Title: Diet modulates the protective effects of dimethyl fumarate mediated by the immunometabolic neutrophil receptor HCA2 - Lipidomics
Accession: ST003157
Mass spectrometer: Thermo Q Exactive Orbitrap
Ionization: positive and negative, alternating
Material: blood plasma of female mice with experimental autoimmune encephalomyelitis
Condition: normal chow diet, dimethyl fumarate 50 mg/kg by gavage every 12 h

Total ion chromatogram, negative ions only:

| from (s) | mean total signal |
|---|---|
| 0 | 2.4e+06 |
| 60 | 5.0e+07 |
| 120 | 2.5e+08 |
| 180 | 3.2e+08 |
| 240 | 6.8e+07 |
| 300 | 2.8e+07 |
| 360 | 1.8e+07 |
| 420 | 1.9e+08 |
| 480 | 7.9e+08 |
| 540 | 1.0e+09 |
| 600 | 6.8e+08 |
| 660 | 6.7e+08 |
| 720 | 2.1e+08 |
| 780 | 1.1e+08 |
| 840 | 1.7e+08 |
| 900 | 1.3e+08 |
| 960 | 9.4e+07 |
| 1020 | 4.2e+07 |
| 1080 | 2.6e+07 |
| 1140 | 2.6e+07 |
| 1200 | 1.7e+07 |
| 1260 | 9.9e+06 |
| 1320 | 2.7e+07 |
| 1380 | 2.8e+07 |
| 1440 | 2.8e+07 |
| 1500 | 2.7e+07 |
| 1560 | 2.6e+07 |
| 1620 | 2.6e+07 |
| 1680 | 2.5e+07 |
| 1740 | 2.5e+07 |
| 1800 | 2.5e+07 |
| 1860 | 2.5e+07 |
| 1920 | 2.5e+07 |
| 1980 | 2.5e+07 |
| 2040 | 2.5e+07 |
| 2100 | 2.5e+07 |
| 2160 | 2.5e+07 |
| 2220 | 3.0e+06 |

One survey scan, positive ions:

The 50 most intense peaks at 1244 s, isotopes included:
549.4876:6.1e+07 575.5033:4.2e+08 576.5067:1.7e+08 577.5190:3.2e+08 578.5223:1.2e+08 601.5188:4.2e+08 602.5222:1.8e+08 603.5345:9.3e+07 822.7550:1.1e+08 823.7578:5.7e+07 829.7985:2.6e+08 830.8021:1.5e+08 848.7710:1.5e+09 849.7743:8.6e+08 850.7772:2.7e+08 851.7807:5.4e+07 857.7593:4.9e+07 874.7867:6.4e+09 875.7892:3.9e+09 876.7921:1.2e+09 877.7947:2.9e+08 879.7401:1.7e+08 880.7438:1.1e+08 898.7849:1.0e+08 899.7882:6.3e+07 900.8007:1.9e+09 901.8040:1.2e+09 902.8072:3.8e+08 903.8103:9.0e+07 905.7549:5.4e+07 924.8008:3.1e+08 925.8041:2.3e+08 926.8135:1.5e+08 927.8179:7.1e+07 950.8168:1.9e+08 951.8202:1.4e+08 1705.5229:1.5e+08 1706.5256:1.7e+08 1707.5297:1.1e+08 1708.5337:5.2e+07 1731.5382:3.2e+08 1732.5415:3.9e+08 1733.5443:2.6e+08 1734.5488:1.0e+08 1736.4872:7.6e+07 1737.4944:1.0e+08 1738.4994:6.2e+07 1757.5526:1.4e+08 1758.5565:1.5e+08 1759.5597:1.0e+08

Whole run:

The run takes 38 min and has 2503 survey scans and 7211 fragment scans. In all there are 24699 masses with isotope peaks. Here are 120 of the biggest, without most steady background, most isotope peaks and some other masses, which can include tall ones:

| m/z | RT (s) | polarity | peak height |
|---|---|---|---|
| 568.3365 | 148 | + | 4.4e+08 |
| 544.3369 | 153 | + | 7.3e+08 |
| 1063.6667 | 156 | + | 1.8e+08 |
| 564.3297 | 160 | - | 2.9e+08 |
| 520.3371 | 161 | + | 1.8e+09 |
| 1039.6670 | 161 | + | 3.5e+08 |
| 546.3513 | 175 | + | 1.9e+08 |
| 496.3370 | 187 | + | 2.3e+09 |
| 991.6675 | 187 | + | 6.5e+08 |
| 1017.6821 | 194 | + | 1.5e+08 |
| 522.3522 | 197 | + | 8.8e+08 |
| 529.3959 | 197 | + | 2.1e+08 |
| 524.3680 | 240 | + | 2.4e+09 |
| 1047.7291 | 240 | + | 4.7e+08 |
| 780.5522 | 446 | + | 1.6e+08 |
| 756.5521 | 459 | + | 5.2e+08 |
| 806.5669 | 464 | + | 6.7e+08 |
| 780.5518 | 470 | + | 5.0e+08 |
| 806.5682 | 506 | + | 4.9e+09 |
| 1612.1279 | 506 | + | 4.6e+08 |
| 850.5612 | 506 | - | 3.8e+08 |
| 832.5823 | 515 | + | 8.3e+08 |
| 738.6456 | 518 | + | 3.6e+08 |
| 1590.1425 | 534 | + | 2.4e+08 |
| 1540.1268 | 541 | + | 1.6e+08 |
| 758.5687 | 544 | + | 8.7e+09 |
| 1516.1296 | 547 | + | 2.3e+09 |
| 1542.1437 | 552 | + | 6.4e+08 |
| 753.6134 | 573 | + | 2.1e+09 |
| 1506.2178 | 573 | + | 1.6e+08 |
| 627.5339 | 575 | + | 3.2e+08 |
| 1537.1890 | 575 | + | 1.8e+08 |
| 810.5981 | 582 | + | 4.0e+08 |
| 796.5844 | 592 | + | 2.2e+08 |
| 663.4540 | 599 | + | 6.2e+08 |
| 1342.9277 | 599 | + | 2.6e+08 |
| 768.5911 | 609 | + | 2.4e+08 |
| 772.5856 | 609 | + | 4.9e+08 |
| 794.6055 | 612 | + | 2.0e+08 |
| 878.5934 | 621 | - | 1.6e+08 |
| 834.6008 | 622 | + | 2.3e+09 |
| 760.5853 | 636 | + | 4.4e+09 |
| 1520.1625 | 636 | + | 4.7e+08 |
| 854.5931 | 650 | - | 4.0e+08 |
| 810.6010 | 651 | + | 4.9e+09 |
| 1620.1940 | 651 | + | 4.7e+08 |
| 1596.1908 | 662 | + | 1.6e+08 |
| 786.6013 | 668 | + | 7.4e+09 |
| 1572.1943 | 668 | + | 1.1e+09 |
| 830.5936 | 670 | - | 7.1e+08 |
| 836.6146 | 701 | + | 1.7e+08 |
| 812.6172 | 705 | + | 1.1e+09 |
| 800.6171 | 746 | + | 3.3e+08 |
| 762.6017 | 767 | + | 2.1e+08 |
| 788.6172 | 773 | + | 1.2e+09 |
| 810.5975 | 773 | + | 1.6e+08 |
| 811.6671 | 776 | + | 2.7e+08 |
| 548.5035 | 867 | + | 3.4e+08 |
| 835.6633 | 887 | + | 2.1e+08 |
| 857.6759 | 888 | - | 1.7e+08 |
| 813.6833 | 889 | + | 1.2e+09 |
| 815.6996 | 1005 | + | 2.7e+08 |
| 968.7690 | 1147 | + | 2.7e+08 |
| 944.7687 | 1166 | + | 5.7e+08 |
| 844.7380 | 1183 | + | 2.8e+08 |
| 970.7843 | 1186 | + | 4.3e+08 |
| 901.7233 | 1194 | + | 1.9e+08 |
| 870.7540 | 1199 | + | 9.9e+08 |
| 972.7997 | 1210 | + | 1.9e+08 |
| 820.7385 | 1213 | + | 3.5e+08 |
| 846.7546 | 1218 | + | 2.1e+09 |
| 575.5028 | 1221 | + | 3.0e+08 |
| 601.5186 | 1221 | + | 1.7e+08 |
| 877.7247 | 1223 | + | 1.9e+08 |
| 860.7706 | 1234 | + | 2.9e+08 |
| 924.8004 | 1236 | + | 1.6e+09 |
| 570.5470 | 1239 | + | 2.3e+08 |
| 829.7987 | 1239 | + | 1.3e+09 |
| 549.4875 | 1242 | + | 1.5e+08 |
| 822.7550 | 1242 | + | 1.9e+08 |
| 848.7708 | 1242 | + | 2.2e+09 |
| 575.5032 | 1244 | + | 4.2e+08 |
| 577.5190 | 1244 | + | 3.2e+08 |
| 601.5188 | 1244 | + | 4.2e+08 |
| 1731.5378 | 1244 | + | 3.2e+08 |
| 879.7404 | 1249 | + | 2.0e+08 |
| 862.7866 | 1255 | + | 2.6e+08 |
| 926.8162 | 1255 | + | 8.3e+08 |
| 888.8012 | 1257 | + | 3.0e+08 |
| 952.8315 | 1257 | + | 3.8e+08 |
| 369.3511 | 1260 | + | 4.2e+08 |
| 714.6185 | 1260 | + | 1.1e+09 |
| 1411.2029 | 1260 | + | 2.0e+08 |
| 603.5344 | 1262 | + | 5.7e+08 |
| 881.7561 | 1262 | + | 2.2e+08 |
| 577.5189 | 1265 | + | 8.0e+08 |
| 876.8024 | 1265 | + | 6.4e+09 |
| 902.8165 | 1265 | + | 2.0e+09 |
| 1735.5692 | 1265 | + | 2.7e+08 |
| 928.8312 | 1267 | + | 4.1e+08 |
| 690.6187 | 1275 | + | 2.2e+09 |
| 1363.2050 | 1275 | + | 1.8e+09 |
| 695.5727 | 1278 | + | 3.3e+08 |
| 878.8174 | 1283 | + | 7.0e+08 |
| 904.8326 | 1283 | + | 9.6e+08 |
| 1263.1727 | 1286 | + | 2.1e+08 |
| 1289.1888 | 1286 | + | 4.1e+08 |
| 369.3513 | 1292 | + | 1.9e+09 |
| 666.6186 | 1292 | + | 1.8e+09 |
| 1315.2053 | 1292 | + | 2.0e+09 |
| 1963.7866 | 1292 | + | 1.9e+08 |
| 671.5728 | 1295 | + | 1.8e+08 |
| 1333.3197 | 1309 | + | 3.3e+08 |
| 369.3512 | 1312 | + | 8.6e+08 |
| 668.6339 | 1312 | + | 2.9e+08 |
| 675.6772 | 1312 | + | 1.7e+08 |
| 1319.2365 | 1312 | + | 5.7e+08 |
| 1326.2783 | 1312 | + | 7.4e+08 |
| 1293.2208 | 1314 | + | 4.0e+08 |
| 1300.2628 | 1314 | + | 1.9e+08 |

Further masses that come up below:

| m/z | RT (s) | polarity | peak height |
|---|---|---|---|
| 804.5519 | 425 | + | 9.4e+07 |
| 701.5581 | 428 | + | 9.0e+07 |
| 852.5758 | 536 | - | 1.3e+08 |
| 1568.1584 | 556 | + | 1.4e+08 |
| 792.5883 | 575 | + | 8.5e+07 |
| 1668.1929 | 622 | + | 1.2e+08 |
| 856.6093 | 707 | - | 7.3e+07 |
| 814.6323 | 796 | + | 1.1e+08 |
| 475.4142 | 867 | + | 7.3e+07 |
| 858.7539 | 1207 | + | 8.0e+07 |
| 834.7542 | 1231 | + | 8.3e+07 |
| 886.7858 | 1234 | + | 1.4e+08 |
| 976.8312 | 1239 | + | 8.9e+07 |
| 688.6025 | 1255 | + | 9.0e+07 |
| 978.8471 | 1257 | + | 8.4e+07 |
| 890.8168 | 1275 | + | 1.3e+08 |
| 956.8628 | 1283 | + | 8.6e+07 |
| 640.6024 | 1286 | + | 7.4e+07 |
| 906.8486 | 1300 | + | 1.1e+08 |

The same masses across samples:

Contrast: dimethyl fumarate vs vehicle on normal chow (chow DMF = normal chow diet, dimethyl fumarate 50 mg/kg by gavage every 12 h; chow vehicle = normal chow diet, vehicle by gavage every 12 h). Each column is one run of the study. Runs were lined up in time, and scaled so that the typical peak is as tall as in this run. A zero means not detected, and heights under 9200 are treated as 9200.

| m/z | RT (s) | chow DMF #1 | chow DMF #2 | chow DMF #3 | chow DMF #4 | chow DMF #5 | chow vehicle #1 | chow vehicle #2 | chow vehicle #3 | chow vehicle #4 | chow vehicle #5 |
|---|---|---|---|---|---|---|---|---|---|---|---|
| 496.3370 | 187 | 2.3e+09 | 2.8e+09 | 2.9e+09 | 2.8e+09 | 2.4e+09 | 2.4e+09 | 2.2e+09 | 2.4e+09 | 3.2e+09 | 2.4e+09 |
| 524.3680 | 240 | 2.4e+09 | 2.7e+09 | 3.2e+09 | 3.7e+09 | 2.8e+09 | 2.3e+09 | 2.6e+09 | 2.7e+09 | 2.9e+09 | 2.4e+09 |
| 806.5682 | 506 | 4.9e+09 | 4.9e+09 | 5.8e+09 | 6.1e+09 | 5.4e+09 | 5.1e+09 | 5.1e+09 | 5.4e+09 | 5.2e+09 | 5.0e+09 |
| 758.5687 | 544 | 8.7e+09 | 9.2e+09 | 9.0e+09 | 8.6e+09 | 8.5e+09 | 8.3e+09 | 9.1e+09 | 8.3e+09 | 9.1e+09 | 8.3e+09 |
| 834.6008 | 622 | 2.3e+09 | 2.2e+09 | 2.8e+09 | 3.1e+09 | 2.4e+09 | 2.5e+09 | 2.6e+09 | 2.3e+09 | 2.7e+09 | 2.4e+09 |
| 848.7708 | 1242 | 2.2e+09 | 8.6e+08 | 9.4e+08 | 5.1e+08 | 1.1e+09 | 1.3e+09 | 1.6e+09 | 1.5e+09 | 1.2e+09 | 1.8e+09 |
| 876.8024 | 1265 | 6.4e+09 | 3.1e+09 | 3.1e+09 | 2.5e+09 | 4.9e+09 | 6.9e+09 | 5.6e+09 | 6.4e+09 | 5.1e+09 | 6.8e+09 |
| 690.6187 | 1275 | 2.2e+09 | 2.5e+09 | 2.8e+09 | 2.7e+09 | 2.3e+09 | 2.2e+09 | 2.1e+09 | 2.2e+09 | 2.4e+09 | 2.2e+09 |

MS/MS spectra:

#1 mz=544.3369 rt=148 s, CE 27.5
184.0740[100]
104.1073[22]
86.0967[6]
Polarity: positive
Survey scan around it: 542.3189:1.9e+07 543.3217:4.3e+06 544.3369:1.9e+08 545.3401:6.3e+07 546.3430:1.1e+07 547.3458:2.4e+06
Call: Fragments are those of a lysophosphatidylcholine. Mass fits LPC 20:4, C28H50NO7P, as [M+H]+.
Peaks: 184.0740 C5H15NO4P+; 104.1073 C5H14NO+; 86.0967 C5H12N+

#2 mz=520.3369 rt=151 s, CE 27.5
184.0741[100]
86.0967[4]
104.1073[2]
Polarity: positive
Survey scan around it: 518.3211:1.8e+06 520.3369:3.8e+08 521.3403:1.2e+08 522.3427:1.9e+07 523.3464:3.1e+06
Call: Probably LPC 18:2, C26H50NO7P, as [M+H]+.
Peaks: 184.0741 C5H15NO4P+

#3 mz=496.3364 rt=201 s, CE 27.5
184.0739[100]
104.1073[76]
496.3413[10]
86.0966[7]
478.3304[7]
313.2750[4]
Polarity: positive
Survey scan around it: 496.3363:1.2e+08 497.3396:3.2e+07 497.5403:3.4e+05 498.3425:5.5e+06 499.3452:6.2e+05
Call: Lipid LPC 16:0 (C24H51NO7P, [M]+), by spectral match.
Peaks: 496.3413 C24H51NO7P+ precursor; 478.3304 C24H49NO6P+ (loss of H2O); 313.2750 C19H37O3+; 184.0739 C5H15NO4P+; 104.1073 C5H14NO+; 86.0966 C5H12N+

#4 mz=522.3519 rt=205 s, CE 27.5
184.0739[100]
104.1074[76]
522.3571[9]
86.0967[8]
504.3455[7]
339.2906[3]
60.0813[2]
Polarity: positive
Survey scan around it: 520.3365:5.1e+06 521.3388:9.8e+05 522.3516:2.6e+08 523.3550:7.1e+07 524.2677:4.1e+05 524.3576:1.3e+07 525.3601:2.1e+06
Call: [M+H]+ of LPC 18:1, C26H52NO7P; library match, given at the level the spectrum supports. Double-bond position and branching are not determined. Class: lysophosphatidylcholine.
Peaks: 522.3571 C26H53NO7P+ precursor; 504.3455 C26H51NO6P+ (loss of H2O); 339.2906 C21H39O3+; 184.0739 C5H15NO4P+; 104.1074 C5H14NO+; 86.0967 C5H12N+; 60.0813 C3H10N+

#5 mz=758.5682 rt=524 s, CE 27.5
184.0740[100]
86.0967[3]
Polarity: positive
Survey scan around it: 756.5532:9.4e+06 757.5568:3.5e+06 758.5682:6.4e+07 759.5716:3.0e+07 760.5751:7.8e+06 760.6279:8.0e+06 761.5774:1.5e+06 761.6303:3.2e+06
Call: Lipid PC 34:2 (C42H80NO8P, [M+H]+); chains and positions are not fixed.
Peaks: 184.0740 C5H15NO4P+

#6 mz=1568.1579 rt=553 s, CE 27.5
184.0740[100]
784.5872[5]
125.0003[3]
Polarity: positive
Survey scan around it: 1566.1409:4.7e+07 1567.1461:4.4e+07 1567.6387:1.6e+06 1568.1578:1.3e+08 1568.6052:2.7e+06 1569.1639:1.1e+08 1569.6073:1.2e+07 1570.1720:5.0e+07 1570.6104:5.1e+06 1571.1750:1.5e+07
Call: Lipid PC 36:3 (C44H82NO8P, [2M+H]+); chains and positions are not fixed. This ion alone may not settle the call.
Peaks: 184.0740 C5H15NO4P+

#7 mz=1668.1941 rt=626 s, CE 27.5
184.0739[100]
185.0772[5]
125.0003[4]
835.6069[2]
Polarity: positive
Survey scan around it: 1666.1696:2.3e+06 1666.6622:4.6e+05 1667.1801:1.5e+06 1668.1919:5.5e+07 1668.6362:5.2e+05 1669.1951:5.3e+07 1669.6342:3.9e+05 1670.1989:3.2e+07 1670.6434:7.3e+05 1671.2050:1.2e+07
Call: Lipid PC 40:6 (C48H84NO8P, [2M+H]+); chains and positions are not fixed. This ion alone may not settle the call.
Peaks: 184.0739 C5H15NO4P+

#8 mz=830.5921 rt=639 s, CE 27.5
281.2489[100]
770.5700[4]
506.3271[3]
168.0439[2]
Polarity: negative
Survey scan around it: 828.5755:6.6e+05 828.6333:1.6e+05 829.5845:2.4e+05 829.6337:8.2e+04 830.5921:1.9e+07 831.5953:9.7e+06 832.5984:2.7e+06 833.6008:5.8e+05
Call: phosphatidylcholine; PC 18:1_18:1; C44H84NO8P; [M+HCOO]-.
Peaks: 770.5700 C43H81NO8P- (loss of C2H4O2); 281.2489 C18H33O2-

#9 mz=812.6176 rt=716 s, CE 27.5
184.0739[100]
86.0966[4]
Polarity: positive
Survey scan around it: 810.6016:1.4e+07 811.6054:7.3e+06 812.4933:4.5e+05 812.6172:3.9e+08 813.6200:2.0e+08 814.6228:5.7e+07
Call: Lipid PC 38:3 (C46H86NO8P, [M+H]+); chains and positions are not fixed.
Peaks: 184.0739 C5H15NO4P+

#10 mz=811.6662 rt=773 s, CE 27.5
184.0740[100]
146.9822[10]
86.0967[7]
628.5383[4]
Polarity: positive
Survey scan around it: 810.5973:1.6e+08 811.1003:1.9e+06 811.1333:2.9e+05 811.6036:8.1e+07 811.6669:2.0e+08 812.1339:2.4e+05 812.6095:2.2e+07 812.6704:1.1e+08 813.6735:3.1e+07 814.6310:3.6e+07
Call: Lipid SM 42:3;O2 (C47H91N2O6P, [M+H]+); chains and positions are not fixed.
Peaks: 184.0740 C5H15NO4P+; 86.0967 C5H12N+

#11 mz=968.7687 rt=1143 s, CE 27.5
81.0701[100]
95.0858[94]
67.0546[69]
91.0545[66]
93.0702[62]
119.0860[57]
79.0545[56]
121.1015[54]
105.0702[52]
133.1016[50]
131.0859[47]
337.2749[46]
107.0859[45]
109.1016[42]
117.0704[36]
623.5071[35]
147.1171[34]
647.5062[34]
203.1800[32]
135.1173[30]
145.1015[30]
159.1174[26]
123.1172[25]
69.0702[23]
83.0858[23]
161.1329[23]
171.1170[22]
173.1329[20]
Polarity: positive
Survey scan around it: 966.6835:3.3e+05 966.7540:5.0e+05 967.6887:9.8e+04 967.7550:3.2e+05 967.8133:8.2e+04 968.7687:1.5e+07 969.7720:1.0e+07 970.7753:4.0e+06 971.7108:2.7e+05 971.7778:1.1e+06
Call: triacylglycerol; TG 60:12; C63H98O6; [M+NH4]+.
Peaks: 647.5062 C43H67O4+; 623.5071 C41H67O4+; 337.2749 C21H37O3+; 203.1800 C15H23+; 173.1329 C13H17+; 171.1170 C13H15+; 161.1329 C12H17+; 159.1174 C12H15+; 147.1171 C11H15+; 145.1015 C11H13+; 135.1173 C10H15+; 133.1016 C10H13+; 131.0859 C10H11+; 123.1172 C9H15+; 121.1015 C9H13+; 119.0860 C9H11+; 117.0704 C9H9+; 109.1016 C8H13+; 107.0859 C8H11+; 105.0702 C8H9+; 95.0858 C7H11+; 93.0702 C7H9+; 91.0545 C7H7+; 83.0858 C6H11+; 81.0701 C6H9+; 79.0545 C6H7+; 69.0702 C5H9+; 67.0546 C5H7+

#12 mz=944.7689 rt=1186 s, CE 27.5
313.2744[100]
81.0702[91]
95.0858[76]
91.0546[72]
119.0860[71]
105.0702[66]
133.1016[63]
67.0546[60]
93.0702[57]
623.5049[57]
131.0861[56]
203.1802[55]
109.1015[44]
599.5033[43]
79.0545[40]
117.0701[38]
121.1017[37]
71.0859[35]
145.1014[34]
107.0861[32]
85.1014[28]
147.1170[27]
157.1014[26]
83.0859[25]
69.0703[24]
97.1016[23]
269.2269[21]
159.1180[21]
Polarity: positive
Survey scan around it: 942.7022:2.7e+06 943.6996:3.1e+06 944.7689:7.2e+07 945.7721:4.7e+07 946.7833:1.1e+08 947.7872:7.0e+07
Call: TG 58:10, C61H98O6, [M+NH4]+ (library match). Class: triacylglycerol.
Peaks: 623.5049 C41H67O4+; 599.5033 C39H67O4+; 313.2744 C19H37O3+; 269.2269 C20H29+; 203.1802 C15H23+; 159.1180 C12H15+; 157.1014 C12H13+; 147.1170 C11H15+; 145.1014 C11H13+; 133.1016 C10H13+; 131.0861 C10H11+; 121.1017 C9H13+; 119.0860 C9H11+; 117.0701 C9H9+; 109.1015 C8H13+; 107.0861 C8H11+; 105.0702 C8H9+; 97.1016 C7H13+; 95.0858 C7H11+; 93.0702 C7H9+; 91.0546 C7H7+

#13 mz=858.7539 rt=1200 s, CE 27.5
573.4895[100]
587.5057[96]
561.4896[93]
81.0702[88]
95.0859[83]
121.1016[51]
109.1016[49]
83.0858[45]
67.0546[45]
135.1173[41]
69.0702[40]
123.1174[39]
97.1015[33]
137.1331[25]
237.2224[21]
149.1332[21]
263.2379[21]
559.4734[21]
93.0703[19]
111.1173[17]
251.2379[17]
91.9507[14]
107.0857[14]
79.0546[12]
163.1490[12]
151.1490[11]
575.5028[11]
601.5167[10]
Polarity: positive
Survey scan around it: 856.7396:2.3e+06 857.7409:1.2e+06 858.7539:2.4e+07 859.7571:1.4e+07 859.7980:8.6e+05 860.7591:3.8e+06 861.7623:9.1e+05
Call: Lipid: TG 51:4 (C54H96O6, [M+NH4]+).
Peaks: 601.5167 C39H69O4+; 587.5057 C38H67O4+; 575.5028 C37H67O4+; 573.4895 C37H65O4+; 561.4896 C36H65O4+; 559.4734 C36H63O4+; 263.2379 C18H31O+; 251.2379 C17H31O+; 237.2224 C16H29O+; 163.1490 C12H19+; 151.1490 C11H19+; 149.1332 C11H17+; 137.1331 C10H17+; 135.1173 C10H15+; 123.1174 C9H15+; 121.1016 C9H13+; 111.1173 C8H15+; 109.1016 C8H13+; 107.0857 C8H11+; 97.1015 C7H13+; 95.0859 C7H11+; 93.0703 C7H9+; 83.0858 C6H11+; 81.0702 C6H9+; 79.0546 C6H7+; 69.0702 C5H9+; 67.0546 C5H7+

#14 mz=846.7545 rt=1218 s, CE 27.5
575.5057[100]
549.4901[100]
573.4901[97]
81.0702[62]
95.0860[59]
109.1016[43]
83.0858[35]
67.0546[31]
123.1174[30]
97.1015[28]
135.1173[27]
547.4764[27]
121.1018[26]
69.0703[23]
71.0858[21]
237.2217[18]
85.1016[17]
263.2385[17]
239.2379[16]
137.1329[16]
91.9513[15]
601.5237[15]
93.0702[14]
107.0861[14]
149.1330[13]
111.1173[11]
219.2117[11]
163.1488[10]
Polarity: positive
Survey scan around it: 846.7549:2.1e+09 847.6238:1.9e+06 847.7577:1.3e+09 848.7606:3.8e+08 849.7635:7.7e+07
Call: Lipid: TG 50:3 (C53H96O6, [M+NH4]+).
Peaks: 601.5237 C39H69O4+; 575.5057 C37H67O4+; 573.4901 C37H65O4+; 549.4901 C35H65O4+; 547.4764 C35H63O4+; 263.2385 C18H31O+; 239.2379 C16H31O+; 237.2217 C16H29O+; 219.2117 C16H27+; 163.1488 C12H19+; 149.1330 C11H17+; 137.1329 C10H17+; 135.1173 C10H15+; 123.1174 C9H15+; 121.1018 C9H13+; 111.1173 C8H15+; 109.1016 C8H13+; 107.0861 C8H11+; 97.1015 C7H13+; 95.0860 C7H11+; 93.0702 C7H9+; 85.1016 C6H13+; 83.0858 C6H11+; 81.0702 C6H9+; 71.0858 C5H11+; 69.0703 C5H9+; 67.0546 C5H7+

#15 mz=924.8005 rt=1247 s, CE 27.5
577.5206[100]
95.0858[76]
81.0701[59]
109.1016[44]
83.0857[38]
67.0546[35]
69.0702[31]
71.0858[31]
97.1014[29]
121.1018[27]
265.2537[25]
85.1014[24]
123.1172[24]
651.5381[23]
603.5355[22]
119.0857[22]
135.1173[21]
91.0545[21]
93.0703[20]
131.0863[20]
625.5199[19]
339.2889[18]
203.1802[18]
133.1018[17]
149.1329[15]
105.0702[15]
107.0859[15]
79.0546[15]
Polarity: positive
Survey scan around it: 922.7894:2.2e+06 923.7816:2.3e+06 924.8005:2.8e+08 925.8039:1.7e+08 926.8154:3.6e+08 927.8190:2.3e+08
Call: Lipid: TG 56:6 (C59H102O6, [M+NH4]+).
Peaks: 651.5381 C43H71O4+; 625.5199 C41H69O4+; 603.5355 C39H71O4+; 577.5206 C37H69O4+; 339.2889 C21H39O3+; 265.2537 C18H33O+; 203.1802 C15H23+; 149.1329 C11H17+; 135.1173 C10H15+; 133.1018 C10H13+; 131.0863 C10H11+; 123.1172 C9H15+; 121.1018 C9H13+; 119.0857 C9H11+; 109.1016 C8H13+; 107.0859 C8H11+; 105.0702 C8H9+; 97.1014 C7H13+; 95.0858 C7H11+; 93.0703 C7H9+; 91.0545 C7H7+; 85.1014 C6H13+; 83.0857 C6H11+; 81.0701 C6H9+; 79.0546 C6H7+; 71.0858 C5H11+; 69.0702 C5H9+; 67.0546 C5H7+

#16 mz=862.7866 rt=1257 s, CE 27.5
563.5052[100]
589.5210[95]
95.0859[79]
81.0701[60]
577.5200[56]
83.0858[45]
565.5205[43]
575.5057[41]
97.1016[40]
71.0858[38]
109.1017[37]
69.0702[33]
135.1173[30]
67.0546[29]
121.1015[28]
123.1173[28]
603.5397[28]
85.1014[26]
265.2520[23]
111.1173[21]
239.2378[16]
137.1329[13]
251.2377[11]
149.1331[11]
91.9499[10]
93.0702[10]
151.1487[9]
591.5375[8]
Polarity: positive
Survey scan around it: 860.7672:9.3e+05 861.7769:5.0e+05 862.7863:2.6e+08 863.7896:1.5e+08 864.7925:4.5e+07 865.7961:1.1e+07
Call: [M+NH4]+ of TG 51:2, C54H100O6 (rule-based lipid annotation).
Peaks: 603.5397 C39H71O4+; 591.5375 C38H71O4+; 589.5210 C38H69O4+; 577.5200 C37H69O4+; 575.5057 C37H67O4+; 565.5205 C36H69O4+; 563.5052 C36H67O4+; 265.2520 C18H33O+; 251.2377 C17H31O+; 239.2378 C16H31O+; 151.1487 C11H19+; 149.1331 C11H17+; 137.1329 C10H17+; 135.1173 C10H15+; 123.1173 C9H15+; 121.1015 C9H13+; 111.1173 C8H15+; 109.1017 C8H13+; 97.1016 C7H13+; 95.0859 C7H11+; 93.0702 C7H9+; 85.1014 C6H13+; 83.0858 C6H11+; 81.0701 C6H9+; 71.0858 C5H11+; 69.0702 C5H9+; 67.0546 C5H7+

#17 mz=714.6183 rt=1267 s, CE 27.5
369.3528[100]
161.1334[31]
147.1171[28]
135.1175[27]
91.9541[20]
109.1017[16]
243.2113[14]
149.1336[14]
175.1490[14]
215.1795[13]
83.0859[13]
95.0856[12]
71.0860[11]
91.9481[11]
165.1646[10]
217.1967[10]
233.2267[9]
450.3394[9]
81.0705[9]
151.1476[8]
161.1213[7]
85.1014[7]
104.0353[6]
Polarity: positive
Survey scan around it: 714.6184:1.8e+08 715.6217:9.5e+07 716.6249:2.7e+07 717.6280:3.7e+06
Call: Lipid: CE 22:6 (C49H76O2, [M+NH4]+).
Peaks: 450.3394 C30H44NO2+; 369.3528 C27H45+; 243.2113 C18H27+; 233.2267 C17H29+; 217.1967 C16H25+; 215.1795 C16H23+; 175.1490 C13H19+; 165.1646 C12H21+; 161.1334 C12H17+; 151.1476 C11H19+; 149.1336 C11H17+; 147.1171 C11H15+; 135.1175 C10H15+; 109.1017 C8H13+; 95.0856 C7H11+; 85.1014 C6H13+; 83.0859 C6H11+; 81.0705 C6H9+; 71.0860 C5H11+

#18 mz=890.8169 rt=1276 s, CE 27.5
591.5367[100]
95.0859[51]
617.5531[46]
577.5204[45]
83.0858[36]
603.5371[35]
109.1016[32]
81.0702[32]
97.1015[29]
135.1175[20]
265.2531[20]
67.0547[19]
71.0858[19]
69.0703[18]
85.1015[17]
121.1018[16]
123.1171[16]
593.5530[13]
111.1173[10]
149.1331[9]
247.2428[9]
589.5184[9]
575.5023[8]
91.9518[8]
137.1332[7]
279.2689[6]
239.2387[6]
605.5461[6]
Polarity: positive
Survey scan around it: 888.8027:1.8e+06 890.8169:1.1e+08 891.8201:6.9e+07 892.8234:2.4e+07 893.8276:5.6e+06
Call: triacylglycerol; TG 53:2; C56H104O6; [M+NH4]+.
Peaks: 617.5531 C40H73O4+; 603.5371 C39H71O4+; 593.5530 C38H73O4+; 591.5367 C38H71O4+; 589.5184 C38H69O4+; 577.5204 C37H69O4+; 575.5023 C37H67O4+; 279.2689 C19H35O+; 265.2531 C18H33O+; 247.2428 C18H31+; 239.2387 C16H31O+; 149.1331 C11H17+; 137.1332 C10H17+; 135.1175 C10H15+; 123.1171 C9H15+; 121.1018 C9H13+; 111.1173 C8H15+; 109.1016 C8H13+; 97.1015 C7H13+; 95.0859 C7H11+; 85.1015 C6H13+; 83.0858 C6H11+; 81.0702 C6H9+; 71.0858 C5H11+; 69.0703 C5H9+; 67.0547 C5H7+

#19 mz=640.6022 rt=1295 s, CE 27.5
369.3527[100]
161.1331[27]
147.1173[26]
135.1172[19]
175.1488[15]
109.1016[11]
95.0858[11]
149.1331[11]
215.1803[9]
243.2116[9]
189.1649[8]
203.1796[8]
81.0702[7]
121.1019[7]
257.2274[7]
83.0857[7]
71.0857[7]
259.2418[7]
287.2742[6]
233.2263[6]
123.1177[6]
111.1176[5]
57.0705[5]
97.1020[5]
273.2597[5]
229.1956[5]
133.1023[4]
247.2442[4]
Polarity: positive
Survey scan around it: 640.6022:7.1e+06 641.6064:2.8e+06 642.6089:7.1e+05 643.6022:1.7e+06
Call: Lipid: CE 16:1 (C43H74O2, [M+NH4]+).
Peaks: 369.3527 C27H45+; 287.2742 C21H35+; 273.2597 C20H33+; 259.2418 C19H31+; 257.2274 C19H29+; 243.2116 C18H27+; 233.2263 C17H29+; 229.1956 C17H25+; 215.1803 C16H23+; 203.1796 C15H23+; 189.1649 C14H21+; 175.1488 C13H19+; 161.1331 C12H17+; 149.1331 C11H17+; 147.1173 C11H15+; 135.1172 C10H15+; 133.1023 C10H13+; 123.1177 C9H15+; 121.1019 C9H13+; 111.1176 C8H15+; 109.1016 C8H13+; 97.1020 C7H13+; 95.0858 C7H11+; 83.0857 C6H11+; 81.0702 C6H9+; 71.0857 C5H11+; 57.0705 C4H9+

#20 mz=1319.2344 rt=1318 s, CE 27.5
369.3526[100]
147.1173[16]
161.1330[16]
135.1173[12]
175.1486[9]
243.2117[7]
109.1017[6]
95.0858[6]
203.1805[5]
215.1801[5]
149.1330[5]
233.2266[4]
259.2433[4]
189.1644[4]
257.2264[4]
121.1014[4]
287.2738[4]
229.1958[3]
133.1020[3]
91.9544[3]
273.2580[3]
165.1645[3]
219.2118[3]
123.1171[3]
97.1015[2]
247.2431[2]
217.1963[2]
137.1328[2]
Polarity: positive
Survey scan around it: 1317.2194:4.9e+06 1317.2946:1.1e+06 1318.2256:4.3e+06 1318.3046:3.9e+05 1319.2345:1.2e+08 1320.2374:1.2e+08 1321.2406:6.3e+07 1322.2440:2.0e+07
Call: Probably CE 18:1, C45H78O2, as [2M+NH4]+. This ion alone may not settle the call.
Peaks: 369.3526 C27H45+; 259.2433 C19H31+; 243.2117 C18H27+; 233.2266 C17H29+; 215.1801 C16H23+; 203.1805 C15H23+; 189.1644 C14H21+; 175.1486 C13H19+; 161.1330 C12H17+; 149.1330 C11H17+; 147.1173 C11H15+; 135.1173 C10H15+; 109.1017 C8H13+; 95.0858 C7H11+

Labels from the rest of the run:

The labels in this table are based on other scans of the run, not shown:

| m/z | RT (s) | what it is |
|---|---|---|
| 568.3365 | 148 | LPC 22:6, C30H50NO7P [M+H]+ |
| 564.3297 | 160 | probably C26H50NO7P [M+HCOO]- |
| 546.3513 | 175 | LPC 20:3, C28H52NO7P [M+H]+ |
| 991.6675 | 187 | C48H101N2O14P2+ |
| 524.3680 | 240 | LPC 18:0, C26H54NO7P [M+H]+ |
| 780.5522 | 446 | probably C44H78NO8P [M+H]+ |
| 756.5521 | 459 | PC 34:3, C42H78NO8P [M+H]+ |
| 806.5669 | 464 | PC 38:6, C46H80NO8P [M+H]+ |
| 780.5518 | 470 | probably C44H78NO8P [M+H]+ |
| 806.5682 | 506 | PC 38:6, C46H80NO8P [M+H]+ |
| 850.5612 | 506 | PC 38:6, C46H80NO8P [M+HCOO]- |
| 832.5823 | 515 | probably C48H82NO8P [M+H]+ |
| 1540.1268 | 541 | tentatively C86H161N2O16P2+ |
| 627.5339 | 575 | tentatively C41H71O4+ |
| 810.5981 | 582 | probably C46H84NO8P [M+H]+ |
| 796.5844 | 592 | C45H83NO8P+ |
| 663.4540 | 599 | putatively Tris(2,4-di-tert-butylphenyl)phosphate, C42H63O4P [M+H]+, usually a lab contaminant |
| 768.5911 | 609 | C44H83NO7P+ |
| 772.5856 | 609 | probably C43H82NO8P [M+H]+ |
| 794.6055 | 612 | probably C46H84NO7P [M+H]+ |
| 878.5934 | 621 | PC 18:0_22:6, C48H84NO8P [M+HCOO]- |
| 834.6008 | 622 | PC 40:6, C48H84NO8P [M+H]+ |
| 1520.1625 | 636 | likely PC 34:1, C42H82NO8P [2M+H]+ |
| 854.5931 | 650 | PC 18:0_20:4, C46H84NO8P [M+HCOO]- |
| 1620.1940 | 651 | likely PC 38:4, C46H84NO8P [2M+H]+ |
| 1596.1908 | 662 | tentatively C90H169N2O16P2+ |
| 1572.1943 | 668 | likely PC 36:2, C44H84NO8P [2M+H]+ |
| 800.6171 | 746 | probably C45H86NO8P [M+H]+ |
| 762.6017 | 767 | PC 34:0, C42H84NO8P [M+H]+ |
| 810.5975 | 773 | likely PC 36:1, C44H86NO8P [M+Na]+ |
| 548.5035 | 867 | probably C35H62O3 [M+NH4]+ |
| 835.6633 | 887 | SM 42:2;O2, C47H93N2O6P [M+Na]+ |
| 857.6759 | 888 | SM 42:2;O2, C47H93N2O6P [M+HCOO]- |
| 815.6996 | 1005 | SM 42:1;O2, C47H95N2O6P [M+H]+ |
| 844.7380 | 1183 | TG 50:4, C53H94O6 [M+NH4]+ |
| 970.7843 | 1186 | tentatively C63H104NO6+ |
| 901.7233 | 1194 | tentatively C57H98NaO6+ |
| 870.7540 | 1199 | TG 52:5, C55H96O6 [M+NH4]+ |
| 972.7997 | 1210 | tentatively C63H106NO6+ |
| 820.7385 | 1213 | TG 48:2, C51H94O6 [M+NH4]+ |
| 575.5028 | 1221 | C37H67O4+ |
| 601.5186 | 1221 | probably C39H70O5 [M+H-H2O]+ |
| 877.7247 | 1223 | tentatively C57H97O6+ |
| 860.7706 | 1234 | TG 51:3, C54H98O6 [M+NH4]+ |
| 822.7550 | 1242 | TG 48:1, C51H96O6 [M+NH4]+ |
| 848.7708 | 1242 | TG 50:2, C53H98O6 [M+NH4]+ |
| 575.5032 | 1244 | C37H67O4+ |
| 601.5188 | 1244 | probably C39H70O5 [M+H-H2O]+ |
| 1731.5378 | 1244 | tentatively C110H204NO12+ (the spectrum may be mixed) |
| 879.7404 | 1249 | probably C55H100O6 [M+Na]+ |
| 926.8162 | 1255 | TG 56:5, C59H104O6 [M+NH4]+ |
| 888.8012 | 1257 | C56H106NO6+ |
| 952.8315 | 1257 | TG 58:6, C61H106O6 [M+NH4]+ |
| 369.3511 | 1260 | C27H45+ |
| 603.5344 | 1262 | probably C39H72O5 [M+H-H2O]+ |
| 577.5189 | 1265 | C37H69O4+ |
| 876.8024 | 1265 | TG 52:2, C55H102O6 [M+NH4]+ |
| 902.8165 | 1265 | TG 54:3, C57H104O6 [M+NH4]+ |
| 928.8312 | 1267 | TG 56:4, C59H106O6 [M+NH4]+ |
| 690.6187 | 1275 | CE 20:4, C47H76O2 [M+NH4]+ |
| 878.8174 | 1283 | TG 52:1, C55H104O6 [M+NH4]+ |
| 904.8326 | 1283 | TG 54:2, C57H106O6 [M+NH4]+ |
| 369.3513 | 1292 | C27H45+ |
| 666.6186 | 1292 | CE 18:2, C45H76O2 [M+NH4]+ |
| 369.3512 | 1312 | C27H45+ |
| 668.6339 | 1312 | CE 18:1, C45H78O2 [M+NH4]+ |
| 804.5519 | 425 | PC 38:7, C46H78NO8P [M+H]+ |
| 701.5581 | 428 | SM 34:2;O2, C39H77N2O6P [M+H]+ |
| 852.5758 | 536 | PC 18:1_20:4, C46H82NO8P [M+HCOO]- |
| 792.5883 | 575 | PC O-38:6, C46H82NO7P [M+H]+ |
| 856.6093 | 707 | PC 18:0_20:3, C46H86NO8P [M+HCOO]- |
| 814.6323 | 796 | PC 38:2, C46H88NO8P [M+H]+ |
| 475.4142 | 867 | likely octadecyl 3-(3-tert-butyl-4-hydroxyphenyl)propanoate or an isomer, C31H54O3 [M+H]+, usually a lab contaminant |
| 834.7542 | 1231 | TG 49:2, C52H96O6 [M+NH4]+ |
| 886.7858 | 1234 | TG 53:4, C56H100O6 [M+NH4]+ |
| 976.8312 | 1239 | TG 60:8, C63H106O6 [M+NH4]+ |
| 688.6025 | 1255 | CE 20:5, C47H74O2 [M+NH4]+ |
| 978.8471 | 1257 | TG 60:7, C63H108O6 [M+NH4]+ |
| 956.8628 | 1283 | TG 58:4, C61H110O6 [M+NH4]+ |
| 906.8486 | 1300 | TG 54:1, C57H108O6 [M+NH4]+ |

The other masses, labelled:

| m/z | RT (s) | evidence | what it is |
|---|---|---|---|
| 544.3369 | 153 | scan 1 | LPC 20:4, C28H50NO7P [M+H]+ |
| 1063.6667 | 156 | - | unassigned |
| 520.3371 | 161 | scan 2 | likely LPC 18:2, C26H50NO7P [M+H]+ |
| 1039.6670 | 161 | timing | probably [2M+H]+ of the molecule that gives 520.3371 (likely LPC 18:2) |
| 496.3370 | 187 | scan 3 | putatively LPC 16:0, C24H51NO7P [M]+ |
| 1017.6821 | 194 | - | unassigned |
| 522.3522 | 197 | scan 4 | putatively LPC 18:1, C26H52NO7P [M+H]+ |
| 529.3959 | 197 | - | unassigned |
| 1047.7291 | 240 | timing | probably [2M+H]+ of the molecule that gives 524.3680 (LPC 18:0) |
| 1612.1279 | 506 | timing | probably [2M+H]+ of the molecule that gives 806.5682 (PC 38:6) |
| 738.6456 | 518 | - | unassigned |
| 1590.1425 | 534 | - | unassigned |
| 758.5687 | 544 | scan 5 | PC 34:2, C42H80NO8P [M+H]+ |
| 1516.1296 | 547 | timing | probably [2M+H]+ of the molecule that gives 758.5687 (PC 34:2) |
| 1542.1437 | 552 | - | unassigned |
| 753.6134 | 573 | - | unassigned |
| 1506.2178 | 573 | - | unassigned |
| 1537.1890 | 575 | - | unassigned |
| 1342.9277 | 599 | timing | probably [2M+NH4]+ of the molecule that gives 663.4540 (putatively Tris(2,4-di-tert-butylphenyl)phosphate), usually a lab contaminant |
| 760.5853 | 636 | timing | probably [M+H]+ of the molecule that gives 1520.1625 (likely PC 34:1) |
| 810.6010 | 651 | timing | probably [M+H]+ of the molecule that gives 1620.1940 (likely PC 38:4) |
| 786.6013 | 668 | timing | probably [M+H]+ of the molecule that gives 1572.1943 (likely PC 36:2) |
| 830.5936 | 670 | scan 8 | PC 18:1_18:1, C44H84NO8P [M+HCOO]- |
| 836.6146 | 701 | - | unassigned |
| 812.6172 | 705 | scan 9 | PC 38:3, C46H86NO8P [M+H]+ |
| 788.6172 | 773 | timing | probably [M+H]+ of the molecule that gives 810.5975 (likely PC 36:1) |
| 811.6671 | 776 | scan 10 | SM 42:3;O2, C47H91N2O6P [M+H]+ |
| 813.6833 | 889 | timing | probably [M+H]+ of the molecule that gives 835.6633 (SM 42:2;O2) |
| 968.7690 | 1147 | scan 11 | TG 60:12, C63H98O6 [M+NH4]+ |
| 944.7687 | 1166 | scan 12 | putatively TG 58:10, C61H98O6 [M+NH4]+ |
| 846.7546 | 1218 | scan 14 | TG 50:3, C53H96O6 [M+NH4]+ |
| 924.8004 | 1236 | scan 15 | TG 56:6, C59H102O6 [M+NH4]+ |
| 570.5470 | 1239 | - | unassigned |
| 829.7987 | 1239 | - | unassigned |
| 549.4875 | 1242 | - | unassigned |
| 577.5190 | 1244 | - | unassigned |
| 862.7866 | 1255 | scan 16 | TG 51:2, C54H100O6 [M+NH4]+ |
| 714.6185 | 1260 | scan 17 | CE 22:6, C49H76O2 [M+NH4]+ |
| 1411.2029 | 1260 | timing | probably [2M+NH4]+ of the molecule that gives 714.6185 (CE 22:6) |
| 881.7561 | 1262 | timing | probably [M+Na]+ of the molecule that gives 876.8024 (TG 52:2) |
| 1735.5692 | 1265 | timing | probably [2M+NH4]+ of the molecule that gives 876.8024 (TG 52:2) |
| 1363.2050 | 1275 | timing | probably [2M+NH4]+ of the molecule that gives 690.6187 (CE 20:4) |
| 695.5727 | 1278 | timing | probably [M+Na]+ of the molecule that gives 690.6187 (CE 20:4) |
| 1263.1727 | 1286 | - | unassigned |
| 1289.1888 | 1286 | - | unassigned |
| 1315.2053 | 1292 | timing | probably [2M+NH4]+ of the molecule that gives 666.6186 (CE 18:2) |
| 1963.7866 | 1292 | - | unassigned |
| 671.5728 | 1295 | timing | probably [M+Na]+ of the molecule that gives 666.6186 (CE 18:2) |
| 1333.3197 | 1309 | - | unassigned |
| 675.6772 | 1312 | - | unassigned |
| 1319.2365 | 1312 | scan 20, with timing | probably [2M+NH4]+ of the molecule that gives 668.6339 (CE 18:1) |
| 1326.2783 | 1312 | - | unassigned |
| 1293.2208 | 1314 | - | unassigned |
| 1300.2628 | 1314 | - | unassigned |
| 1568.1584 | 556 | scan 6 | likely PC 36:3, C44H82NO8P [2M+H]+ |
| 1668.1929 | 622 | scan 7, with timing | probably [2M+H]+ of the molecule that gives 834.6008 (PC 40:6) |
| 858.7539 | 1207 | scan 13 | TG 51:4, C54H96O6 [M+NH4]+ |
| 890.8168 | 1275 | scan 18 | TG 53:2, C56H104O6 [M+NH4]+ |
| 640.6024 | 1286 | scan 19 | CE 16:1, C43H74O2 [M+NH4]+ |

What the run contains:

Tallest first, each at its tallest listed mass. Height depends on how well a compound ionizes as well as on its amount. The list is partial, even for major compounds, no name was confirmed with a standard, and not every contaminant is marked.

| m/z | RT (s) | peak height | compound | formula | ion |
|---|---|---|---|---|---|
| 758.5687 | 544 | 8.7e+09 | PC 34:2 | C42H80NO8P | [M+H]+ |
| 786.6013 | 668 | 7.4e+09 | likely PC 36:2 | C44H84NO8P | probably [M+H]+ |
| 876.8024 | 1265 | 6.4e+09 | TG 52:2 | C55H102O6 | [M+NH4]+ |
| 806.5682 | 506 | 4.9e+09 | PC 38:6 | C46H80NO8P | [M+H]+ |
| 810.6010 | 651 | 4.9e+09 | likely PC 38:4 | C46H84NO8P | probably [M+H]+ |
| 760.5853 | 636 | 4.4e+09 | likely PC 34:1 | C42H82NO8P | probably [M+H]+ |
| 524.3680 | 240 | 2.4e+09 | LPC 18:0 | C26H54NO7P | [M+H]+ |
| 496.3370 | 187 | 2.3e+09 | putatively LPC 16:0 | C24H51NO7P | [M]+ |
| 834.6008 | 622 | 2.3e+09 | PC 40:6 | C48H84NO8P | [M+H]+ |
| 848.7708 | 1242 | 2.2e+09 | TG 50:2 | C53H98O6 | [M+NH4]+ |
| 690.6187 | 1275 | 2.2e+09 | CE 20:4 | C47H76O2 | [M+NH4]+ |
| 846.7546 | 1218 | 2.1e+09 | TG 50:3 | C53H96O6 | [M+NH4]+ |
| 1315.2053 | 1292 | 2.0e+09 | CE 18:2 | C45H76O2 | probably [2M+NH4]+ |
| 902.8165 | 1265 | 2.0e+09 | TG 54:3 | C57H104O6 | [M+NH4]+ |
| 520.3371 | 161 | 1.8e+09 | likely LPC 18:2 | C26H50NO7P | [M+H]+ |
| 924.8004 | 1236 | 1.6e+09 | TG 56:6 | C59H102O6 | [M+NH4]+ |
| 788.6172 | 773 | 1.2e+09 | likely PC 36:1 | C44H86NO8P | probably [M+H]+ |
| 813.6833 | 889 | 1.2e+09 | SM 42:2;O2 | C47H93N2O6P | probably [M+H]+ |
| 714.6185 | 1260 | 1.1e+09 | CE 22:6 | C49H76O2 | [M+NH4]+ |
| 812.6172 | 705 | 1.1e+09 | PC 38:3 | C46H86NO8P | [M+H]+ |
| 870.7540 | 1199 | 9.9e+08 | TG 52:5 | C55H96O6 | [M+NH4]+ |
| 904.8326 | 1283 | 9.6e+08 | TG 54:2 | C57H106O6 | [M+NH4]+ |
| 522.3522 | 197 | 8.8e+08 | putatively LPC 18:1 | C26H52NO7P | [M+H]+ |
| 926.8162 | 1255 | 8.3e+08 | TG 56:5 | C59H104O6 | [M+NH4]+ |
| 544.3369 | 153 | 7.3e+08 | LPC 20:4 | C28H50NO7P | [M+H]+ |
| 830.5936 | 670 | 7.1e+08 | PC 18:1_18:1 | C44H84NO8P | [M+HCOO]- |
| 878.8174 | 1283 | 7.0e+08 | TG 52:1 | C55H104O6 | [M+NH4]+ |
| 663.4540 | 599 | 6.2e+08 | putatively Tris(2,4-di-tert-butylphenyl)phosphate, usually a lab contaminant | C42H63O4P | [M+H]+ |
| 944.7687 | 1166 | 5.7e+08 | putatively TG 58:10 | C61H98O6 | [M+NH4]+ |
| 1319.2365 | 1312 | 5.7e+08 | CE 18:1 | C45H78O2 | probably [2M+NH4]+ |
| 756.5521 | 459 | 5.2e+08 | PC 34:3 | C42H78NO8P | [M+H]+ |
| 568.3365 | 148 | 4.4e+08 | LPC 22:6 | C30H50NO7P | [M+H]+ |
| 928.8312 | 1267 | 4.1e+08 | TG 56:4 | C59H106O6 | [M+NH4]+ |
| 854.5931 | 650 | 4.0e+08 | PC 18:0_20:4 | C46H84NO8P | [M+HCOO]- |
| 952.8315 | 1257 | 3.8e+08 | TG 58:6 | C61H106O6 | [M+NH4]+ |
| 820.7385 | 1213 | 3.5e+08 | TG 48:2 | C51H94O6 | [M+NH4]+ |
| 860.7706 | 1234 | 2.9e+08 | TG 51:3 | C54H98O6 | [M+NH4]+ |
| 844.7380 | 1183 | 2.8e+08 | TG 50:4 | C53H94O6 | [M+NH4]+ |
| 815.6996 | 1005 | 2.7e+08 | SM 42:1;O2 | C47H95N2O6P | [M+H]+ |
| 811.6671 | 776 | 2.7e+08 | SM 42:3;O2 | C47H91N2O6P | [M+H]+ |
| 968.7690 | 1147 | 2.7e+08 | TG 60:12 | C63H98O6 | [M+NH4]+ |
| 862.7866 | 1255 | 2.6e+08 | TG 51:2 | C54H100O6 | [M+NH4]+ |
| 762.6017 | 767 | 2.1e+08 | PC 34:0 | C42H84NO8P | [M+H]+ |
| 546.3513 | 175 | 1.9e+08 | LPC 20:3 | C28H52NO7P | [M+H]+ |
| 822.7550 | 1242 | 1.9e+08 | TG 48:1 | C51H96O6 | [M+NH4]+ |
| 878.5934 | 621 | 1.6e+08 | PC 18:0_22:6 | C48H84NO8P | [M+HCOO]- |
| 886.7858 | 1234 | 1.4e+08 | TG 53:4 | C56H100O6 | [M+NH4]+ |
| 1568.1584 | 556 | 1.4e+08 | likely PC 36:3 | C44H82NO8P | [2M+H]+ |
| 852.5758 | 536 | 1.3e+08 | PC 18:1_20:4 | C46H82NO8P | [M+HCOO]- |
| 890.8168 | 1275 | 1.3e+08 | TG 53:2 | C56H104O6 | [M+NH4]+ |
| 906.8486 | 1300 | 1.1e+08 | TG 54:1 | C57H108O6 | [M+NH4]+ |
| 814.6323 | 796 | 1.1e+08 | PC 38:2 | C46H88NO8P | [M+H]+ |
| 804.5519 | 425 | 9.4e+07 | PC 38:7 | C46H78NO8P | [M+H]+ |
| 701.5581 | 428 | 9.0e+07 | SM 34:2;O2 | C39H77N2O6P | [M+H]+ |
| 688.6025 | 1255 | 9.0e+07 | CE 20:5 | C47H74O2 | [M+NH4]+ |
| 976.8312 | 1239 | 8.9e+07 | TG 60:8 | C63H106O6 | [M+NH4]+ |
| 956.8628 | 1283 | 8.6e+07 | TG 58:4 | C61H110O6 | [M+NH4]+ |
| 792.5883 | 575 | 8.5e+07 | PC O-38:6 | C46H82NO7P | [M+H]+ |
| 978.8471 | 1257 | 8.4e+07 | TG 60:7 | C63H108O6 | [M+NH4]+ |
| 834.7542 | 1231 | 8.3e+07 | TG 49:2 | C52H96O6 | [M+NH4]+ |
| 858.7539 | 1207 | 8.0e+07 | TG 51:4 | C54H96O6 | [M+NH4]+ |
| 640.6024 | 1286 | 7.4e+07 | CE 16:1 | C43H74O2 | [M+NH4]+ |
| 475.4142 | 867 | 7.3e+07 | likely octadecyl 3-(3-tert-butyl-4-hydroxyphenyl)propanoate or an isomer, usually a lab contaminant | C31H54O3 | [M+H]+ |
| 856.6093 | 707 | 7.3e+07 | PC 18:0_20:3 | C46H86NO8P | [M+HCOO]- |

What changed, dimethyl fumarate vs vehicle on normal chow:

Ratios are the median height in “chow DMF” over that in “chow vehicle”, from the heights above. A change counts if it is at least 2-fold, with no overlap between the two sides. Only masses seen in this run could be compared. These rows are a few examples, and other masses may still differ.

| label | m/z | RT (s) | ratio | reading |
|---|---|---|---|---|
| putatively LPC 16:0, C24H51NO7P [M]+ | 496.3370 | 187 | 1.2 | no clear difference |
| CE 20:4, C47H76O2 [M+NH4]+ | 690.6187 | 1275 | 1.1 | no clear difference |
| LPC 18:0, C26H54NO7P [M+H]+ | 524.3680 | 240 | 1.1 | no clear difference |
| PC 38:6, C46H80NO8P [M+H]+ | 806.5682 | 506 | 1.1 | no clear difference |
| PC 34:2, C42H80NO8P [M+H]+ | 758.5687 | 544 | 1 | no clear difference |
| PC 40:6, C48H84NO8P [M+H]+ | 834.6008 | 622 | 0.96 | no clear difference |
| TG 50:2, C53H98O6 [M+NH4]+ | 848.7708 | 1242 | 0.63 | no clear difference |
| TG 52:2, C55H102O6 [M+NH4]+ | 876.8024 | 1265 | 0.48 | no clear difference |